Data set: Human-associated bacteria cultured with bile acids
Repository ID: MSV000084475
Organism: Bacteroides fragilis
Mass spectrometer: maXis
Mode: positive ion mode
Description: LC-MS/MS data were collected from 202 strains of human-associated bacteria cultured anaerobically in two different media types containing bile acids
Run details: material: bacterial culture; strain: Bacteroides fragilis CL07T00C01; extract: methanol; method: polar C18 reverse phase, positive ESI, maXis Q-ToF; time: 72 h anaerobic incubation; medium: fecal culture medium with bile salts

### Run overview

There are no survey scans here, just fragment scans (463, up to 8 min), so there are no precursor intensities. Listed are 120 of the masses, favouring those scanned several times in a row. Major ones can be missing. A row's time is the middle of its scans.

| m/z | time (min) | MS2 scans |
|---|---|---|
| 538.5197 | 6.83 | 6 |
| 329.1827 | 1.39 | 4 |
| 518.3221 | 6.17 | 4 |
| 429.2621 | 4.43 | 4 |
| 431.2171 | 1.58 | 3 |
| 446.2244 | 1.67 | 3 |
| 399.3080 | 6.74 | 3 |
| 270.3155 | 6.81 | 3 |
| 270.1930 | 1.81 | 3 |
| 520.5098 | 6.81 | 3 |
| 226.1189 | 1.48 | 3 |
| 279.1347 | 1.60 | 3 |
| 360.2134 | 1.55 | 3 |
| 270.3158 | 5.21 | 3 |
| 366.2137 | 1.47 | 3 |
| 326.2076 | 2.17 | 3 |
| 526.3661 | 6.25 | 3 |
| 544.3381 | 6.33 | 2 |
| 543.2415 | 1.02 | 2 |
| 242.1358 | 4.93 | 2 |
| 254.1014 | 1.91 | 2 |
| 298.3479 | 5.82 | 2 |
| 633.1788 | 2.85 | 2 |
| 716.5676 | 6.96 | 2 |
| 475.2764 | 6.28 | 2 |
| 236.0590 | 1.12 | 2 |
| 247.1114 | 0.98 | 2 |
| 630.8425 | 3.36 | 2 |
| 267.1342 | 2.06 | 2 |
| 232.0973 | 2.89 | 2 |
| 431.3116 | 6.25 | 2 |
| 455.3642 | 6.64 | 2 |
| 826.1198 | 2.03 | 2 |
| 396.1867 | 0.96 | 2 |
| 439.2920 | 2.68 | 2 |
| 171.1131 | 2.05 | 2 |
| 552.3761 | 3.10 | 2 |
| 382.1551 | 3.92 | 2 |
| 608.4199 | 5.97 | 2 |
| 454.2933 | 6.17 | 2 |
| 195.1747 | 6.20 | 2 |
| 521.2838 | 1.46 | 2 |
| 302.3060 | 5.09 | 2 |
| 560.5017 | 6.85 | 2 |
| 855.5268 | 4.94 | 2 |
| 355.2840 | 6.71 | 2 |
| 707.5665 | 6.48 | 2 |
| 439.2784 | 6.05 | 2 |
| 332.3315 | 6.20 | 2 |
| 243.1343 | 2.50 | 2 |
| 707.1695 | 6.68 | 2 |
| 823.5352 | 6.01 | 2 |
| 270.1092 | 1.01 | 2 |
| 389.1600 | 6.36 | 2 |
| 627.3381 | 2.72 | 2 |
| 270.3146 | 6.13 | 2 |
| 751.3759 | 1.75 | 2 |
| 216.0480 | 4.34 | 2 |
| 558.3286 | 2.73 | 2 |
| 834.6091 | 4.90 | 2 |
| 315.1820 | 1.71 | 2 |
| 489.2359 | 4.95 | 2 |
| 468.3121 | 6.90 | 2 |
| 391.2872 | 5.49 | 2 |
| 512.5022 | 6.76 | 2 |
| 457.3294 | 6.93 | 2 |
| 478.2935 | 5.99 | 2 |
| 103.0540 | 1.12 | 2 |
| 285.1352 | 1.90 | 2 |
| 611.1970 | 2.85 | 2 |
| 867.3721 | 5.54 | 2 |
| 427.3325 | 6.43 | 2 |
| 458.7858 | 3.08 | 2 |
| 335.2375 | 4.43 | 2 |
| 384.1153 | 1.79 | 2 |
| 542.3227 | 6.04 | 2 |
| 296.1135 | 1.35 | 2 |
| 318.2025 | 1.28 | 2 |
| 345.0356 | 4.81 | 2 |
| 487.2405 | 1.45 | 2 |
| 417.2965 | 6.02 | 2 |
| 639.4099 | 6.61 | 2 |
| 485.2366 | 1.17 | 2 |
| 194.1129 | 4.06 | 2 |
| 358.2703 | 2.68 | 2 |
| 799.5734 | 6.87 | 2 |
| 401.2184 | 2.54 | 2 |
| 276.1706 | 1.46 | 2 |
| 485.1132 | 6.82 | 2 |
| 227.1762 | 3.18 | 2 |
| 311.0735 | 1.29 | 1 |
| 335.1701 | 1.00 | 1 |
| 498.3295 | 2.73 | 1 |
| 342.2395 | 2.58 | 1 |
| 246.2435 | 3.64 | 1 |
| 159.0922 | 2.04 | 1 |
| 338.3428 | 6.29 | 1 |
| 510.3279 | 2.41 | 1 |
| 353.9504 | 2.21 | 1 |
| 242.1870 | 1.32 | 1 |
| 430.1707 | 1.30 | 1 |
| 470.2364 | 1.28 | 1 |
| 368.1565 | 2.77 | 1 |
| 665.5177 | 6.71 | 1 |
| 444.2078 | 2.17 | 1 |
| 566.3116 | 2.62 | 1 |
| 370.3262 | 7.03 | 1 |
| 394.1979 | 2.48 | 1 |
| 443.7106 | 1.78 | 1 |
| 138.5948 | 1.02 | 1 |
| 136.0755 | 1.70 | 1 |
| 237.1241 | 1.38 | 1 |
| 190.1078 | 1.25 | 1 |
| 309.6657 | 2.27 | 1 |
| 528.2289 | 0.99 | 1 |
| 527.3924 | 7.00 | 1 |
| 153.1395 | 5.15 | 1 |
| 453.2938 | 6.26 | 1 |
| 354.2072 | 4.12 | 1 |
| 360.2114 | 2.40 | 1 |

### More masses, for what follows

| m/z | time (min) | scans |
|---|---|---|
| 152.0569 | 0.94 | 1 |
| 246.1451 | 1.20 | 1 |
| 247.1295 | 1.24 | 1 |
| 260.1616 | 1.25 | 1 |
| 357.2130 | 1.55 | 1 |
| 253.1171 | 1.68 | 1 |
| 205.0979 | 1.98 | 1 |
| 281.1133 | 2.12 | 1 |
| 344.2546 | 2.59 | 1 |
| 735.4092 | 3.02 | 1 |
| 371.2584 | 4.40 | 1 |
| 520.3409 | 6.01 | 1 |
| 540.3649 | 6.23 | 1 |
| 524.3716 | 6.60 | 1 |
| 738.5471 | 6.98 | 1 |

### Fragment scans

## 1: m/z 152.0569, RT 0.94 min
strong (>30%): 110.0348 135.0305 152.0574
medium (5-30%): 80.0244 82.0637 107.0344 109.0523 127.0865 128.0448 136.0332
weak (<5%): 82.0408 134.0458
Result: Putatively guanine (C5H5N5O, [M+H]+): N=c1nc(O)c2nc[nH]c2[nH]1 Could also be Isoguanine (Nc1nc(=O)[nH]c2nc[nH]c12).
Fragment ions:
m/z 152.0574 C5H6N5O+ precursor
m/z 135.0305 C5H3N4O+
m/z 134.0458 C5H4N5+
m/z 110.0348 C4H4N3O+

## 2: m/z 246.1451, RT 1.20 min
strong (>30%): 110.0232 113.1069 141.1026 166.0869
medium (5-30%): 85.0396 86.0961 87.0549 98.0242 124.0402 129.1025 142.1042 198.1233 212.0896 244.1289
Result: Tentatively Asn-Leu, CC(C)CC(NC(=O)C(N)CC(N)=O)C(=O)O or a related isomer (C10H19N3O4, [M+H]+). Estimated probability 0.62. Likely class: Carboxylic acids and derivatives.
Fragment ions:
m/z 198.1233 C9H16N3O2+
m/z 166.0869 C9H12NO2+
m/z 141.1026 C7H13N2O+
m/z 129.1025 C6H13N2O+
m/z 124.0402 C6H6NO2+
m/z 113.1069 C6H13N2+
m/z 110.0232 C5H4NO2+
m/z 98.0242 C4H4NO2+
m/z 87.0549 C3H7N2O+
m/z 86.0961 C5H12N+
m/z 85.0396 C3H5N2O+

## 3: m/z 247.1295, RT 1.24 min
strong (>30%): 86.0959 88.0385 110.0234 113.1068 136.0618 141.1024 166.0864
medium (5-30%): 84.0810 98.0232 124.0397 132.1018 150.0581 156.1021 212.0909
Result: Tentatively aspartylleucine, CC(C)CC(NC(=O)C(N)CC(=O)O)C(=O)O or a related isomer (C10H18N2O5, [M+H]+). Estimated probability 0.60.
Fragment ions:
m/z 212.0909 C10H14NO4+
m/z 166.0864 C9H12NO2+
m/z 156.1021 C8H14NO2+
m/z 141.1024 C7H13N2O+
m/z 132.1018 C6H14NO2+
m/z 124.0397 C6H6NO2+
m/z 113.1068 C6H13N2+
m/z 110.0234 C5H4NO2+
m/z 98.0232 C4H4NO2+
m/z 88.0385 C3H6NO2+
m/z 86.0959 C5H12N+
m/z 84.0810 C5H10N+

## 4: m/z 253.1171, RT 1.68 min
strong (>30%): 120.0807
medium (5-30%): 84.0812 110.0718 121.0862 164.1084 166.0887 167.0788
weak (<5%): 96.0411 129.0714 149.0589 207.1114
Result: Tentatively Ser-phe, NC(CO)C(=O)NC(Cc1ccccc1)C(=O)O or a related isomer (C12H16N2O4, [M+H]+). This scan alone may not settle the call. Estimated probability 0.52.
Candidates for C12H16N2O4 [M+H]+, with the chance of each:
Ser-phe, NC(CO)C(=O)NC(Cc1ccccc1)C(=O)O (13%)
none of these (87%)
Fragment ions:
m/z 149.0589 C9H9O2+
m/z 120.0807 C8H10N+
m/z 84.0812 C5H10N+

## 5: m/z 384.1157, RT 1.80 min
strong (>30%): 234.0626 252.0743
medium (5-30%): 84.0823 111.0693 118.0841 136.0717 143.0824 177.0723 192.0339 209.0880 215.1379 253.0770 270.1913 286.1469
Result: Tentatively S-N6-succinyladenosine, O=C(O)CC(Nc1ncnc2c1ncn2C1OC(CO)C(O)C1O)C(=O)O or a related isomer (C14H17N5O8, [M+H]+). Estimated probability 0.58.
Candidates for C14H17N5O8 [M+H]+, with the chance of each:
S-N6-succinyladenosine, O=C(O)CC(Nc1ncnc2c1ncn2C1OC(CO)C(O)C1O)C(=O)O (45%)
Nc1nc2c(c(=O)[nH]1)n(CC=CC(=O)O)c(=O)n2C1OC(CO)C(O)C1O (8%)
none of these (47%)
Fragment ions:
m/z 252.0743 C11H12N2O5+•
m/z 234.0626 C9H8N5O3+
m/z 209.0880 C5H13N4O5+
m/z 143.0824 C6H11N2O2+
m/z 136.0717 C3H10N3O3+

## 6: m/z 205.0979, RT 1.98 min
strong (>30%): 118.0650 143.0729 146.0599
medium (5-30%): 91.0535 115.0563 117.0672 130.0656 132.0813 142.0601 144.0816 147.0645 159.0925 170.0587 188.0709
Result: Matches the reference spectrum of Tryptophan. Formula C11H12N2O2, ion [M+H]+, structure NC(Cc1c[nH]c2ccccc12)C(=O)O. A positional isomer or stereoisomer could give the same spectrum.
Fragment ions:
m/z 188.0709 C11H10NO2+
m/z 159.0925 C10H11N2+ tryptophan immonium
m/z 146.0599 C9H8NO+
m/z 144.0816 C10H10N+
m/z 143.0729 C10H9N+•
m/z 132.0813 C9H10N+ (*Cc1c[nH]c2ccccc12)
m/z 130.0656 C9H8N+ indolylmethyl (quinolinium)
m/z 118.0650 C8H8N+ (*c1c[nH]c2ccccc12)
m/z 91.0535 C7H7+

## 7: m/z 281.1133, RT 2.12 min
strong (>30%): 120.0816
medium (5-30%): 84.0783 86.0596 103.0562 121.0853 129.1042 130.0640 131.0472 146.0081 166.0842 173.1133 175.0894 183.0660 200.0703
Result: Tentatively Asp-Phe, NC(CC(=O)O)C(=O)NC(Cc1ccccc1)C(=O)O or a related isomer (C13H16N2O5, [M+H]+). Estimated probability 0.56.
Fragment ions:
m/z 200.0703 C12H10NO2+
m/z 183.0660 C9H11O4+
m/z 146.0081 C4H4NO5+
m/z 120.0816 C8H10N+
m/z 86.0596 C4H8NO+

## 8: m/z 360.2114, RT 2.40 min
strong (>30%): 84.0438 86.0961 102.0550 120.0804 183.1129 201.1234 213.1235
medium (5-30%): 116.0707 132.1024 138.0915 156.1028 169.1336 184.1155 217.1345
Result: Tentatively Glu-Leu-Val, CC(C)CC(NC(=O)C(N)CCC(=O)O)C(=O)NC(C(=O)O)C(C)C or a related isomer (C16H29N3O6, [M+H]+). Estimated probability 0.51.
Fragment ions:
m/z 217.1345 C13H17N2O+
m/z 213.1235 C10H17N2O3+
m/z 201.1234 C9H17N2O3+
m/z 183.1129 C9H15N2O2+
m/z 169.1336 C9H17N2O+
m/z 156.1028 C8H14NO2+
m/z 138.0915 C8H12NO+
m/z 132.1024 C6H14NO2+
m/z 120.0804 C8H10N+
m/z 116.0707 C5H10NO2+
m/z 102.0550 C4H8NO2+
m/z 86.0961 C5H12N+
m/z 84.0438 C4H6NO+

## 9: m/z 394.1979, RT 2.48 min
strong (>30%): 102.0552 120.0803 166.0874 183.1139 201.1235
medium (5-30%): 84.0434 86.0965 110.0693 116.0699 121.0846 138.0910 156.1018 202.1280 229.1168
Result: Level 3: C19H27N3O6 | [M+H]+ | Glu-Val-Phe or isomer | CC(C)C(NC(=O)C(N)CCC(=O)O)C(=O)NC(Cc1ccccc1)C(=O)O.
Fragment ions:
m/z 201.1235 C9H17N2O3+
m/z 156.1018 C8H14NO2+
m/z 138.0910 C8H12NO+
m/z 120.0803 C8H10N+
m/z 102.0552 C4H8NO2+

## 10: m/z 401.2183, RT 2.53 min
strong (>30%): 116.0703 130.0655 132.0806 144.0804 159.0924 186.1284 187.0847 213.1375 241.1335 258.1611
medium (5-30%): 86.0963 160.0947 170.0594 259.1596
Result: Likely CC(C)C(NC(=O)C(N)Cc1c[nH]c2ccccc12)C(=O)N1CCCC1C(=O)O or a close isomer (C21H28N4O4, [M+H]+). Estimated probability 0.73. Likely class: Carboxylic acids and derivatives.
Fragment ions:
m/z 258.1611 C15H20N3O+
m/z 241.1335 C15H17N2O+
m/z 213.1375 C14H17N2+
m/z 186.1284 C13H16N+
m/z 170.0594 C11H8NO+
m/z 159.0924 C10H11N2+
m/z 144.0804 C10H10N+
m/z 132.0806 C9H10N+
m/z 130.0655 C9H8N+
m/z 116.0703 C5H10NO2+
m/z 86.0963 C5H12N+

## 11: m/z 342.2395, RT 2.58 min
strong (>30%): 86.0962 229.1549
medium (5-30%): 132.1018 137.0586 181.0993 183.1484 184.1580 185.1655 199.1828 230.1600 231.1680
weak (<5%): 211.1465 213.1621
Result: Tentatively diprotin A, CCC(C)C(N)C(=O)N1CCCC1C(=O)NC(C(=O)O)C(C)CC or a related isomer (C17H31N3O4, [M+H]+). Estimated probability 0.58.
Candidates for C17H31N3O4 [M+H]+, with the chance of each:
diprotin A, CCC(C)C(N)C(=O)N1CCCC1C(=O)NC(C(=O)O)C(C)CC (15%)
none of these (85%)
Fragment ions:
m/z 229.1549 C11H21N2O3+
m/z 185.1655 C10H21N2O+
m/z 183.1484 C10H19N2O+
m/z 137.0586 C6H7N3O+•
m/z 132.1018 C6H14NO2+
m/z 86.0962 C5H12N+

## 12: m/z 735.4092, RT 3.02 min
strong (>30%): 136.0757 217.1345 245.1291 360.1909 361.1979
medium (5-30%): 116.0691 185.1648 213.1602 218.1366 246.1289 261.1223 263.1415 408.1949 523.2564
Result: Tentatively CC(C)CC(N)C(=O)NC(C(=O)NC(Cc1ccc(O)cc1)C(=O)N1CCCC1C(=O)NC(Cc1ccccc1)C(=O)N1CCCC1C(=O)O)C(C)C or a related isomer (C39H54N6O8, [M+H]+). Estimated probability 0.52.
Candidates for C39H54N6O8 [M+H]+, with the chance of each:
CC(C)CC(N)C(=O)NC(C(=O)NC(Cc1ccc(O)cc1)C(=O)N1CCCC1C(=O)NC(Cc1ccccc1)C(=O)N1CCCC1C(=O)O)C(C)C (38%)
CCC(C)C(NC(=O)C(N)C(C)C)C(=O)NC(Cc1ccc(O)cc1)C(=O)N1CCCC1C(=O)NC(Cc1ccccc1)C(=O)N1CCCC1C(=O)O (in silico) (3%)
none of these (59%)
Fragment ions:
m/z 523.2564 C28H35N4O6+
m/z 408.1949 C28H26NO2+
m/z 360.1909 C19H26N3O4+
m/z 261.1223 C14H17N2O3+
m/z 246.1289 C18H16N+
m/z 245.1291 C14H17N2O2+
m/z 217.1345 C13H17N2O+
m/z 213.1602 C11H21N2O2+
m/z 185.1648 C10H21N2O+
m/z 136.0757 C8H10NO+

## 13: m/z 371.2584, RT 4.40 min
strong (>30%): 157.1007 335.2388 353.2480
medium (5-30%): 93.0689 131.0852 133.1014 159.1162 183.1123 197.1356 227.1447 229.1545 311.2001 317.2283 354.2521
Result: Tentatively 3-Dehydrocholic acid, CC(CCC(=O)O)C1CCC2C3C(O)CC4CC(=O)CCC4(C)C3CC(O)C12C or a related isomer (C24H38O5, [M+H-2H2O]+). Estimated probability 0.65.
Candidates for C24H38O5 [M+H-2H2O]+, with the chance of each:
3-Dehydrocholic acid, CC(CCC(=O)O)C1CCC2C3C(O)CC4CC(=O)CCC4(C)C3CC(O)C12C (19%)
none of these (81%)
Fragment ions:
m/z 353.2480 C24H33O2+
m/z 335.2388 C24H31O+
m/z 311.2001 C21H27O2+
m/z 159.1162 C12H15+
m/z 157.1007 C12H13+
m/z 133.1014 C10H13+
m/z 131.0852 C10H11+
m/z 93.0689 C7H9+

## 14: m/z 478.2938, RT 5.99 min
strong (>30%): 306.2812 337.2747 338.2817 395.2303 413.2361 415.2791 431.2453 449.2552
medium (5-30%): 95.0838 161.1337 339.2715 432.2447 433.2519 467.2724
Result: LPE 18:2, C23H44NO7P, [M+H]+; lysophosphatidylethanolamine by its class-specific fragments. Double-bond position and branching are not determined.
Fragment ions:
m/z 431.2453 C21H38NO6P+•
m/z 338.2817 C17H41NO3P+
m/z 337.2747 C21H37O3+

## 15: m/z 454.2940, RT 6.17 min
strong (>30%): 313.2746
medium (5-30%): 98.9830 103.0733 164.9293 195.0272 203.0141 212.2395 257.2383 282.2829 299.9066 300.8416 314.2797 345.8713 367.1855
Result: Level 3: LPE 16:0 | C21H44NO7P | [M+H]+.
Fragment ions:
m/z 313.2746 C19H37O3+

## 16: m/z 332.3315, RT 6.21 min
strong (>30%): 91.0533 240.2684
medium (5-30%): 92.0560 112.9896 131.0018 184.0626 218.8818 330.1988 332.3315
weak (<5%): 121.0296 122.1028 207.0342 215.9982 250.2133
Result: Tentatively Benzyl-dimethyl-tetradecylammonium, CCCCCCCCCCCCCC[N+](C)(C)Cc1ccccc1 or a related isomer (C23H42N, [M]+). This scan alone may not settle the call. Estimated probability 0.52.
Fragment ions:
m/z 332.3315 C23H42N+ precursor
m/z 240.2684 C16H34N+
m/z 91.0533 C7H7+

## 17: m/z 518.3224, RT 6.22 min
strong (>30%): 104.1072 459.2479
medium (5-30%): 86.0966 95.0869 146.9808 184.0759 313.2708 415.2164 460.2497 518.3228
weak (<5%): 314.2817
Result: C24H50NO7P, [M+Na]+: LPC 16:0 or an isomer (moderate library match).
Fragment ions:
m/z 518.3228 C24H50NNaO7P+ precursor
m/z 459.2479 C21H41NaO7P+
m/z 146.9808 C2H5NaO4P+
m/z 104.1072 C5H14NO+
m/z 86.0966 C5H12N+

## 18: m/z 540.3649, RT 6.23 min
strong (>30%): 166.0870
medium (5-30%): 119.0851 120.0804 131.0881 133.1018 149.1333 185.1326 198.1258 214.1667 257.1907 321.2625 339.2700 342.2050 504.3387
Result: Tentatively Phenylalanine conjugated chenodeoxycholic acid, CC(CCC(=O)NC(Cc1ccccc1)C(=O)O)C1CCC2C3C(O)CC4CC(O)CCC4(C)C3CCC12C or a related isomer (C33H49NO5, [M+H]+). This scan alone may not settle the call. Estimated probability 0.68.
Candidates for C33H49NO5 [M+H]+, with the chance of each:
Phenylalanine conjugated chenodeoxycholic acid, CC(CCC(=O)NC(Cc1ccccc1)C(=O)O)C1CCC2C3C(O)CC4CC(O)CCC4(C)C3CCC12C (13%)
Phe-DCA, CC(CCC(=O)NC(Cc1ccccc1)C(=O)O)C1CCC2C3CCC4CC(O)CCC4(C)C3CC(O)C12C (5%)
none of these (82%)
Fragment ions:
m/z 342.2050 C21H28NO3+
m/z 339.2700 C24H35O+
m/z 321.2625 C17H37O5+
m/z 257.1907 C18H25O+
m/z 185.1326 C14H17+
m/z 166.0870 C9H12NO2+
m/z 149.1333 C11H17+
m/z 133.1018 C10H13+
m/z 120.0804 C8H10N+
m/z 119.0851 C9H11+

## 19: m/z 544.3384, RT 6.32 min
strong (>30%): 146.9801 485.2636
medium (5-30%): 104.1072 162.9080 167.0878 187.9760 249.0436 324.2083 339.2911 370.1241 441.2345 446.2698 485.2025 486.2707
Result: Lipid LPC 18:1 (C26H52NO7P, [M+Na]+); chains and positions are not fixed. This ion alone may not settle the call. Estimated probability 0.93.
Fragment ions:
m/z 485.2636 C23H43NaO7P+
m/z 339.2911 C21H39O3+
m/z 104.1072 C5H14NO+

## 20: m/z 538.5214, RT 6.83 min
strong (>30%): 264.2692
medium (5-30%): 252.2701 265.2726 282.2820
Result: C34H67NO3, seen as [M+H]+: Cer 18:1;O2/16:0.
Fragment ions:
m/z 264.2692 C18H34N+
m/z 252.2701 C17H34N+

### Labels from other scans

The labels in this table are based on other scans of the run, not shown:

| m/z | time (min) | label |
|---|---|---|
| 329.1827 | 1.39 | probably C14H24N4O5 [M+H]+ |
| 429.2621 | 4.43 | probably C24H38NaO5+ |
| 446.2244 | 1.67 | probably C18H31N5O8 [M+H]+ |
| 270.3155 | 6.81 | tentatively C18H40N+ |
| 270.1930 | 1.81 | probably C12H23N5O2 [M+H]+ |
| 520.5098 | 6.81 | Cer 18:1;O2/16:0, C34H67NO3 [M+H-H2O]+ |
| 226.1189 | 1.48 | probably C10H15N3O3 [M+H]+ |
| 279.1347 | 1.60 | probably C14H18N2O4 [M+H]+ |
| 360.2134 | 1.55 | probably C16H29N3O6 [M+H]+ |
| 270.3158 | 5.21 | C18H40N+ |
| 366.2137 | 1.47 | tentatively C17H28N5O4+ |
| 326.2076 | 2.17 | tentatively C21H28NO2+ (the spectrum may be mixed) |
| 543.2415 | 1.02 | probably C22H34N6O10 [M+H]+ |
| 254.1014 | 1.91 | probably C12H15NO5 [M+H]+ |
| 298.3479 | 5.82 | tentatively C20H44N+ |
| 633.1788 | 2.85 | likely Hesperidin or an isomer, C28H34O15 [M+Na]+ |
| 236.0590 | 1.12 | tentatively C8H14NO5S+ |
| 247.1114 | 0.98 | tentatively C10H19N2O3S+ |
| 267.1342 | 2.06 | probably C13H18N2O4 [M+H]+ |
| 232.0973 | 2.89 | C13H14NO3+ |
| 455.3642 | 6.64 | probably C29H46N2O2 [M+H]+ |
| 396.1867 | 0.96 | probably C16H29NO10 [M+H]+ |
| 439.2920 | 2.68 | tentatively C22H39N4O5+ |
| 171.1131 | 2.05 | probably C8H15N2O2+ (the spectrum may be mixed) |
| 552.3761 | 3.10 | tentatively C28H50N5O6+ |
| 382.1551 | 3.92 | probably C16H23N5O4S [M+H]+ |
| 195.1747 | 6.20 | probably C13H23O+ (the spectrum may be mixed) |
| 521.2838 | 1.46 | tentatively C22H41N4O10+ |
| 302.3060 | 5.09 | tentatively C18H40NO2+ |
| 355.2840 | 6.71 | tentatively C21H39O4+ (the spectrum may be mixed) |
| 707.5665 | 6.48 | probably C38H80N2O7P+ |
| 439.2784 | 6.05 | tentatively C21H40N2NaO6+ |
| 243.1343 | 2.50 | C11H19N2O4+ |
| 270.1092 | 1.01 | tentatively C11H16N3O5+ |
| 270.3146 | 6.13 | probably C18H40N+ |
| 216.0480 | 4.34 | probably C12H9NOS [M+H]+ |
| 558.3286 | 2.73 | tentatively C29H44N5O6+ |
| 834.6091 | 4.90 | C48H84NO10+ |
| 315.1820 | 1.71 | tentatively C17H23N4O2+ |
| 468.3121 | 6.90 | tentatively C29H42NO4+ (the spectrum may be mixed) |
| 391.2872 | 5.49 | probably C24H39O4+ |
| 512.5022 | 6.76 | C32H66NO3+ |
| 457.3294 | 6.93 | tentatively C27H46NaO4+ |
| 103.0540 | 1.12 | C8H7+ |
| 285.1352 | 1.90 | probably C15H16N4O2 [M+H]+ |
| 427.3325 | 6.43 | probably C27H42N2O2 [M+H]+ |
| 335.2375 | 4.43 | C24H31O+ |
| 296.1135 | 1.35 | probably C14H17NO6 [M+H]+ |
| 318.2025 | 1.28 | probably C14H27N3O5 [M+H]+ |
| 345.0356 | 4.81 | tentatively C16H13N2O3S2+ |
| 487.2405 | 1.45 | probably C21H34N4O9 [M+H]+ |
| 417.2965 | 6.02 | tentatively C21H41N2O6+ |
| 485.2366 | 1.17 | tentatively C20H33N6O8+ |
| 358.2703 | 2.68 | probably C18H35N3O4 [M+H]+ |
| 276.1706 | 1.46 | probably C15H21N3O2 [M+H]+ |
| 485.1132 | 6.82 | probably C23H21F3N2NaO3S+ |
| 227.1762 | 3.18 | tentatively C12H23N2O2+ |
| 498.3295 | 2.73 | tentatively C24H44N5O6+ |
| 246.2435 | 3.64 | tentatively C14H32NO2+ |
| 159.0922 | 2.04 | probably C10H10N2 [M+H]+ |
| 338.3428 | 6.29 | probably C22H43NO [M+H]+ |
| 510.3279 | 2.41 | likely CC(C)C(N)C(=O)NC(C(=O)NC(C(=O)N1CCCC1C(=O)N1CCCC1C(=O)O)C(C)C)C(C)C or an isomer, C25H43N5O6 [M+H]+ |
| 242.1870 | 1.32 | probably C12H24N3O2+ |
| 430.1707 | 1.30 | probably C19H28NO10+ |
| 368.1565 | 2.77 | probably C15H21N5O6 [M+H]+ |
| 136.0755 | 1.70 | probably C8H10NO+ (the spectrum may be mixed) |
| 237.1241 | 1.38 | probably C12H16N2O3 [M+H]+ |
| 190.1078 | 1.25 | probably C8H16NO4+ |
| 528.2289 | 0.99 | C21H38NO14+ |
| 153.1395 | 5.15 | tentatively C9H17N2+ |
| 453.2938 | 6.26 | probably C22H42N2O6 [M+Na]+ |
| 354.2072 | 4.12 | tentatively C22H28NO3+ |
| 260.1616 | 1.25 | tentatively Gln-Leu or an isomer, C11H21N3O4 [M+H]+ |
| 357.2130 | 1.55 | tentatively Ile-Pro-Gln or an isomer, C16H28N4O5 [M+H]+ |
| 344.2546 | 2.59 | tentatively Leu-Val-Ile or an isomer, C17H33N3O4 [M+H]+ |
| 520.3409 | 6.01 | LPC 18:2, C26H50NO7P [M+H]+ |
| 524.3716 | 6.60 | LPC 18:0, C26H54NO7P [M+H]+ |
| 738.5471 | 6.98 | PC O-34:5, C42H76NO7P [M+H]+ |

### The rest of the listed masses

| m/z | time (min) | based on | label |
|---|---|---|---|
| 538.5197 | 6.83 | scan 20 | putatively Cer 18:1;O2/16:0, C34H67NO3 [M+H]+ |
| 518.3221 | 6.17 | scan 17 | tentatively LPC 16:0 or an isomer, C24H50NO7P [M+Na]+ |
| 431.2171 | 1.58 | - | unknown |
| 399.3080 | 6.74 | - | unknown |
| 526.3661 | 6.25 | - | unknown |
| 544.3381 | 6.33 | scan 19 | likely LPC 18:1, C26H52NO7P [M+Na]+ |
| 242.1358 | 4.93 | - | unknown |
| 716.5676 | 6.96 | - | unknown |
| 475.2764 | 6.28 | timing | probably [M+2Na-H]+ of the molecule that gives 453.2938 (C22H42N2O6) |
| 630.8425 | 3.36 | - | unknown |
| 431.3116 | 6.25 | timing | probably [M+H]+ of the molecule that gives 453.2938 (C22H42N2O6) |
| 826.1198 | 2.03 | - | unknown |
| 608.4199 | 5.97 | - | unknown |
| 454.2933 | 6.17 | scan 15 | LPE 16:0, C21H44NO7P [M+H]+ |
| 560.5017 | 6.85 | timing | probably [M+Na]+ of the molecule that gives 538.5197 (putatively Cer 18:1;O2/16:0) |
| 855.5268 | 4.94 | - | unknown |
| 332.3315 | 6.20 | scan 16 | tentatively Benzyl-dimethyl-tetradecylammonium or an isomer, C23H42N [M]+, usually a lab contaminant |
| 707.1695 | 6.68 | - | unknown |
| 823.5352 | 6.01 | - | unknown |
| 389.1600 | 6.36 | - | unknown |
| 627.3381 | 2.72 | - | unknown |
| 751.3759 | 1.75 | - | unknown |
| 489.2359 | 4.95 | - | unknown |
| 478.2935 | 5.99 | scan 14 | LPE 18:2, C23H44NO7P [M+H]+ |
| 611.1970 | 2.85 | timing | probably [M+H]+ of the molecule that gives 633.1788 (likely Hesperidin or an isomer) |
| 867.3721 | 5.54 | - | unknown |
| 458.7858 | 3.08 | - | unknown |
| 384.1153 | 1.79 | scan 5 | tentatively S-N6-succinyladenosine or an isomer, C14H17N5O8 [M+H]+ |
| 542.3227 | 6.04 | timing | probably [M+Na]+ of the molecule that gives 520.3409 (LPC 18:2) |
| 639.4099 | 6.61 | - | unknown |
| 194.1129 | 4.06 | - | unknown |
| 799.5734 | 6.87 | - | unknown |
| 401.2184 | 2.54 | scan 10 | likely CC(C)C(NC(=O)C(N)Cc1c[nH]c2ccccc12)C(=O)N1CCCC1C(=O)O or an isomer, C21H28N4O4 [M+H]+ |
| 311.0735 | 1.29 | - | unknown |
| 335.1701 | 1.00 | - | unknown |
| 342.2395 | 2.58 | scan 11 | tentatively diprotin A or an isomer, C17H31N3O4 [M+H]+ |
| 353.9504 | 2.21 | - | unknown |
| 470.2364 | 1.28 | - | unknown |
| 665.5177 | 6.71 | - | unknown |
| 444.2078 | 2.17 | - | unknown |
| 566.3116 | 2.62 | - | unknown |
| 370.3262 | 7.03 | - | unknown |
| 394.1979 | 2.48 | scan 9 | tentatively Glu-Val-Phe or an isomer, C19H27N3O6 [M+H]+ |
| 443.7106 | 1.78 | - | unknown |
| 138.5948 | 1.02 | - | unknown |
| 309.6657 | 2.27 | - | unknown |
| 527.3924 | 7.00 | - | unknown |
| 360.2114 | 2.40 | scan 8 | tentatively Glu-Leu-Val or an isomer, C16H29N3O6 [M+H]+ |
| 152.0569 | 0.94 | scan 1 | putatively guanine or an isomer, C5H5N5O [M+H]+ |
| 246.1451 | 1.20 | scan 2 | tentatively Asn-Leu or an isomer, C10H19N3O4 [M+H]+ |
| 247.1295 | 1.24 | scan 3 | tentatively aspartylleucine or an isomer, C10H18N2O5 [M+H]+ |
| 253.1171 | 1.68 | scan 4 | tentatively Ser-phe or an isomer, C12H16N2O4 [M+H]+ |
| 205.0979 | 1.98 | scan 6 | putatively Tryptophan, C11H12N2O2 [M+H]+ |
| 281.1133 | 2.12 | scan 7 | tentatively Asp-Phe or an isomer, C13H16N2O5 [M+H]+ |
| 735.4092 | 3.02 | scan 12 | tentatively CC(C)CC(N)C(=O)NC(C(=O)NC(Cc1ccc(O)cc1)C(=O)N1CCCC1C(=O)NC(Cc1ccccc1)C(=O)N1CCCC1C(=O)O)C(C)C or an isomer, C39H54N6O8 [M+H]+ |
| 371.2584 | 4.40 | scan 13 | tentatively 3-Dehydrocholic acid or an isomer, C24H38O5 [M+H-2H2O]+ |
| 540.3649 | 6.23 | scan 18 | tentatively Phenylalanine conjugated chenodeoxycholic acid or an isomer, C33H49NO5 [M+H]+ |

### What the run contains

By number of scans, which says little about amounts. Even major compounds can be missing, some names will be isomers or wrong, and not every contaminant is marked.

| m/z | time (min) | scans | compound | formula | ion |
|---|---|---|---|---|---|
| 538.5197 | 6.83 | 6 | putatively Cer 18:1;O2/16:0 | C34H67NO3 | [M+H]+ |
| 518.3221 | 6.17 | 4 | tentatively LPC 16:0 or an isomer | C24H50NO7P | [M+Na]+ |
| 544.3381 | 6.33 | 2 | likely LPC 18:1 | C26H52NO7P | [M+Na]+ |
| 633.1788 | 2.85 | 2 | likely Hesperidin or an isomer | C28H34O15 | [M+Na]+ |
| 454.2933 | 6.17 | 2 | LPE 16:0 | C21H44NO7P | [M+H]+ |
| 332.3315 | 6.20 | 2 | tentatively Benzyl-dimethyl-tetradecylammonium or an isomer, usually a lab contaminant | C23H42N | [M]+ |
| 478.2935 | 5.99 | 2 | LPE 18:2 | C23H44NO7P | [M+H]+ |
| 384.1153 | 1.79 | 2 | tentatively S-N6-succinyladenosine or an isomer | C14H17N5O8 | [M+H]+ |
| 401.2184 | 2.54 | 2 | likely CC(C)C(NC(=O)C(N)Cc1c[nH]c2ccccc12)C(=O)N1CCCC1C(=O)O or an isomer | C21H28N4O4 | [M+H]+ |
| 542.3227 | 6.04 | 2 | LPC 18:2 | C26H50NO7P | probably [M+Na]+ |
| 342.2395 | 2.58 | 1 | tentatively diprotin A or an isomer | C17H31N3O4 | [M+H]+ |
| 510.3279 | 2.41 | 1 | likely CC(C)C(N)C(=O)NC(C(=O)NC(C(=O)N1CCCC1C(=O)N1CCCC1C(=O)O)C(C)C)C(C)C or an isomer | C25H43N5O6 | [M+H]+ |
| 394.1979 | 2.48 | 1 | tentatively Glu-Val-Phe or an isomer | C19H27N3O6 | [M+H]+ |
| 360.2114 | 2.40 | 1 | tentatively Glu-Leu-Val or an isomer | C16H29N3O6 | [M+H]+ |
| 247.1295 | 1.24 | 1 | tentatively aspartylleucine or an isomer | C10H18N2O5 | [M+H]+ |
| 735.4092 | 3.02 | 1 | tentatively CC(C)CC(N)C(=O)NC(C(=O)NC(Cc1ccc(O)cc1)C(=O)N1CCCC1C(=O)NC(Cc1ccccc1)C(=O)N1CCCC1C(=O)O)C(C)C or an isomer | C39H54N6O8 | [M+H]+ |
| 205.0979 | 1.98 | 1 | putatively Tryptophan | C11H12N2O2 | [M+H]+ |
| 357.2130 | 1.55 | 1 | tentatively Ile-Pro-Gln or an isomer | C16H28N4O5 | [M+H]+ |
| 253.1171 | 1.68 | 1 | tentatively Ser-phe or an isomer | C12H16N2O4 | [M+H]+ |
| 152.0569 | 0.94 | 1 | putatively guanine or an isomer | C5H5N5O | [M+H]+ |
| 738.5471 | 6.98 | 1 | PC O-34:5 | C42H76NO7P | [M+H]+ |
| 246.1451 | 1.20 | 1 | tentatively Asn-Leu or an isomer | C10H19N3O4 | [M+H]+ |
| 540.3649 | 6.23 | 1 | tentatively Phenylalanine conjugated chenodeoxycholic acid or an isomer | C33H49NO5 | [M+H]+ |
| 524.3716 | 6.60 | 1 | LPC 18:0 | C26H54NO7P | [M+H]+ |
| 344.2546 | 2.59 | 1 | tentatively Leu-Val-Ile or an isomer | C17H33N3O4 | [M+H]+ |
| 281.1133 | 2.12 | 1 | tentatively Asp-Phe or an isomer | C13H16N2O5 | [M+H]+ |
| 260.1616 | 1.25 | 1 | tentatively Gln-Leu or an isomer | C11H21N3O4 | [M+H]+ |
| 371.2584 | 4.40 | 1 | tentatively 3-Dehydrocholic acid or an isomer | C24H38O5 | [M+H-2H2O]+ |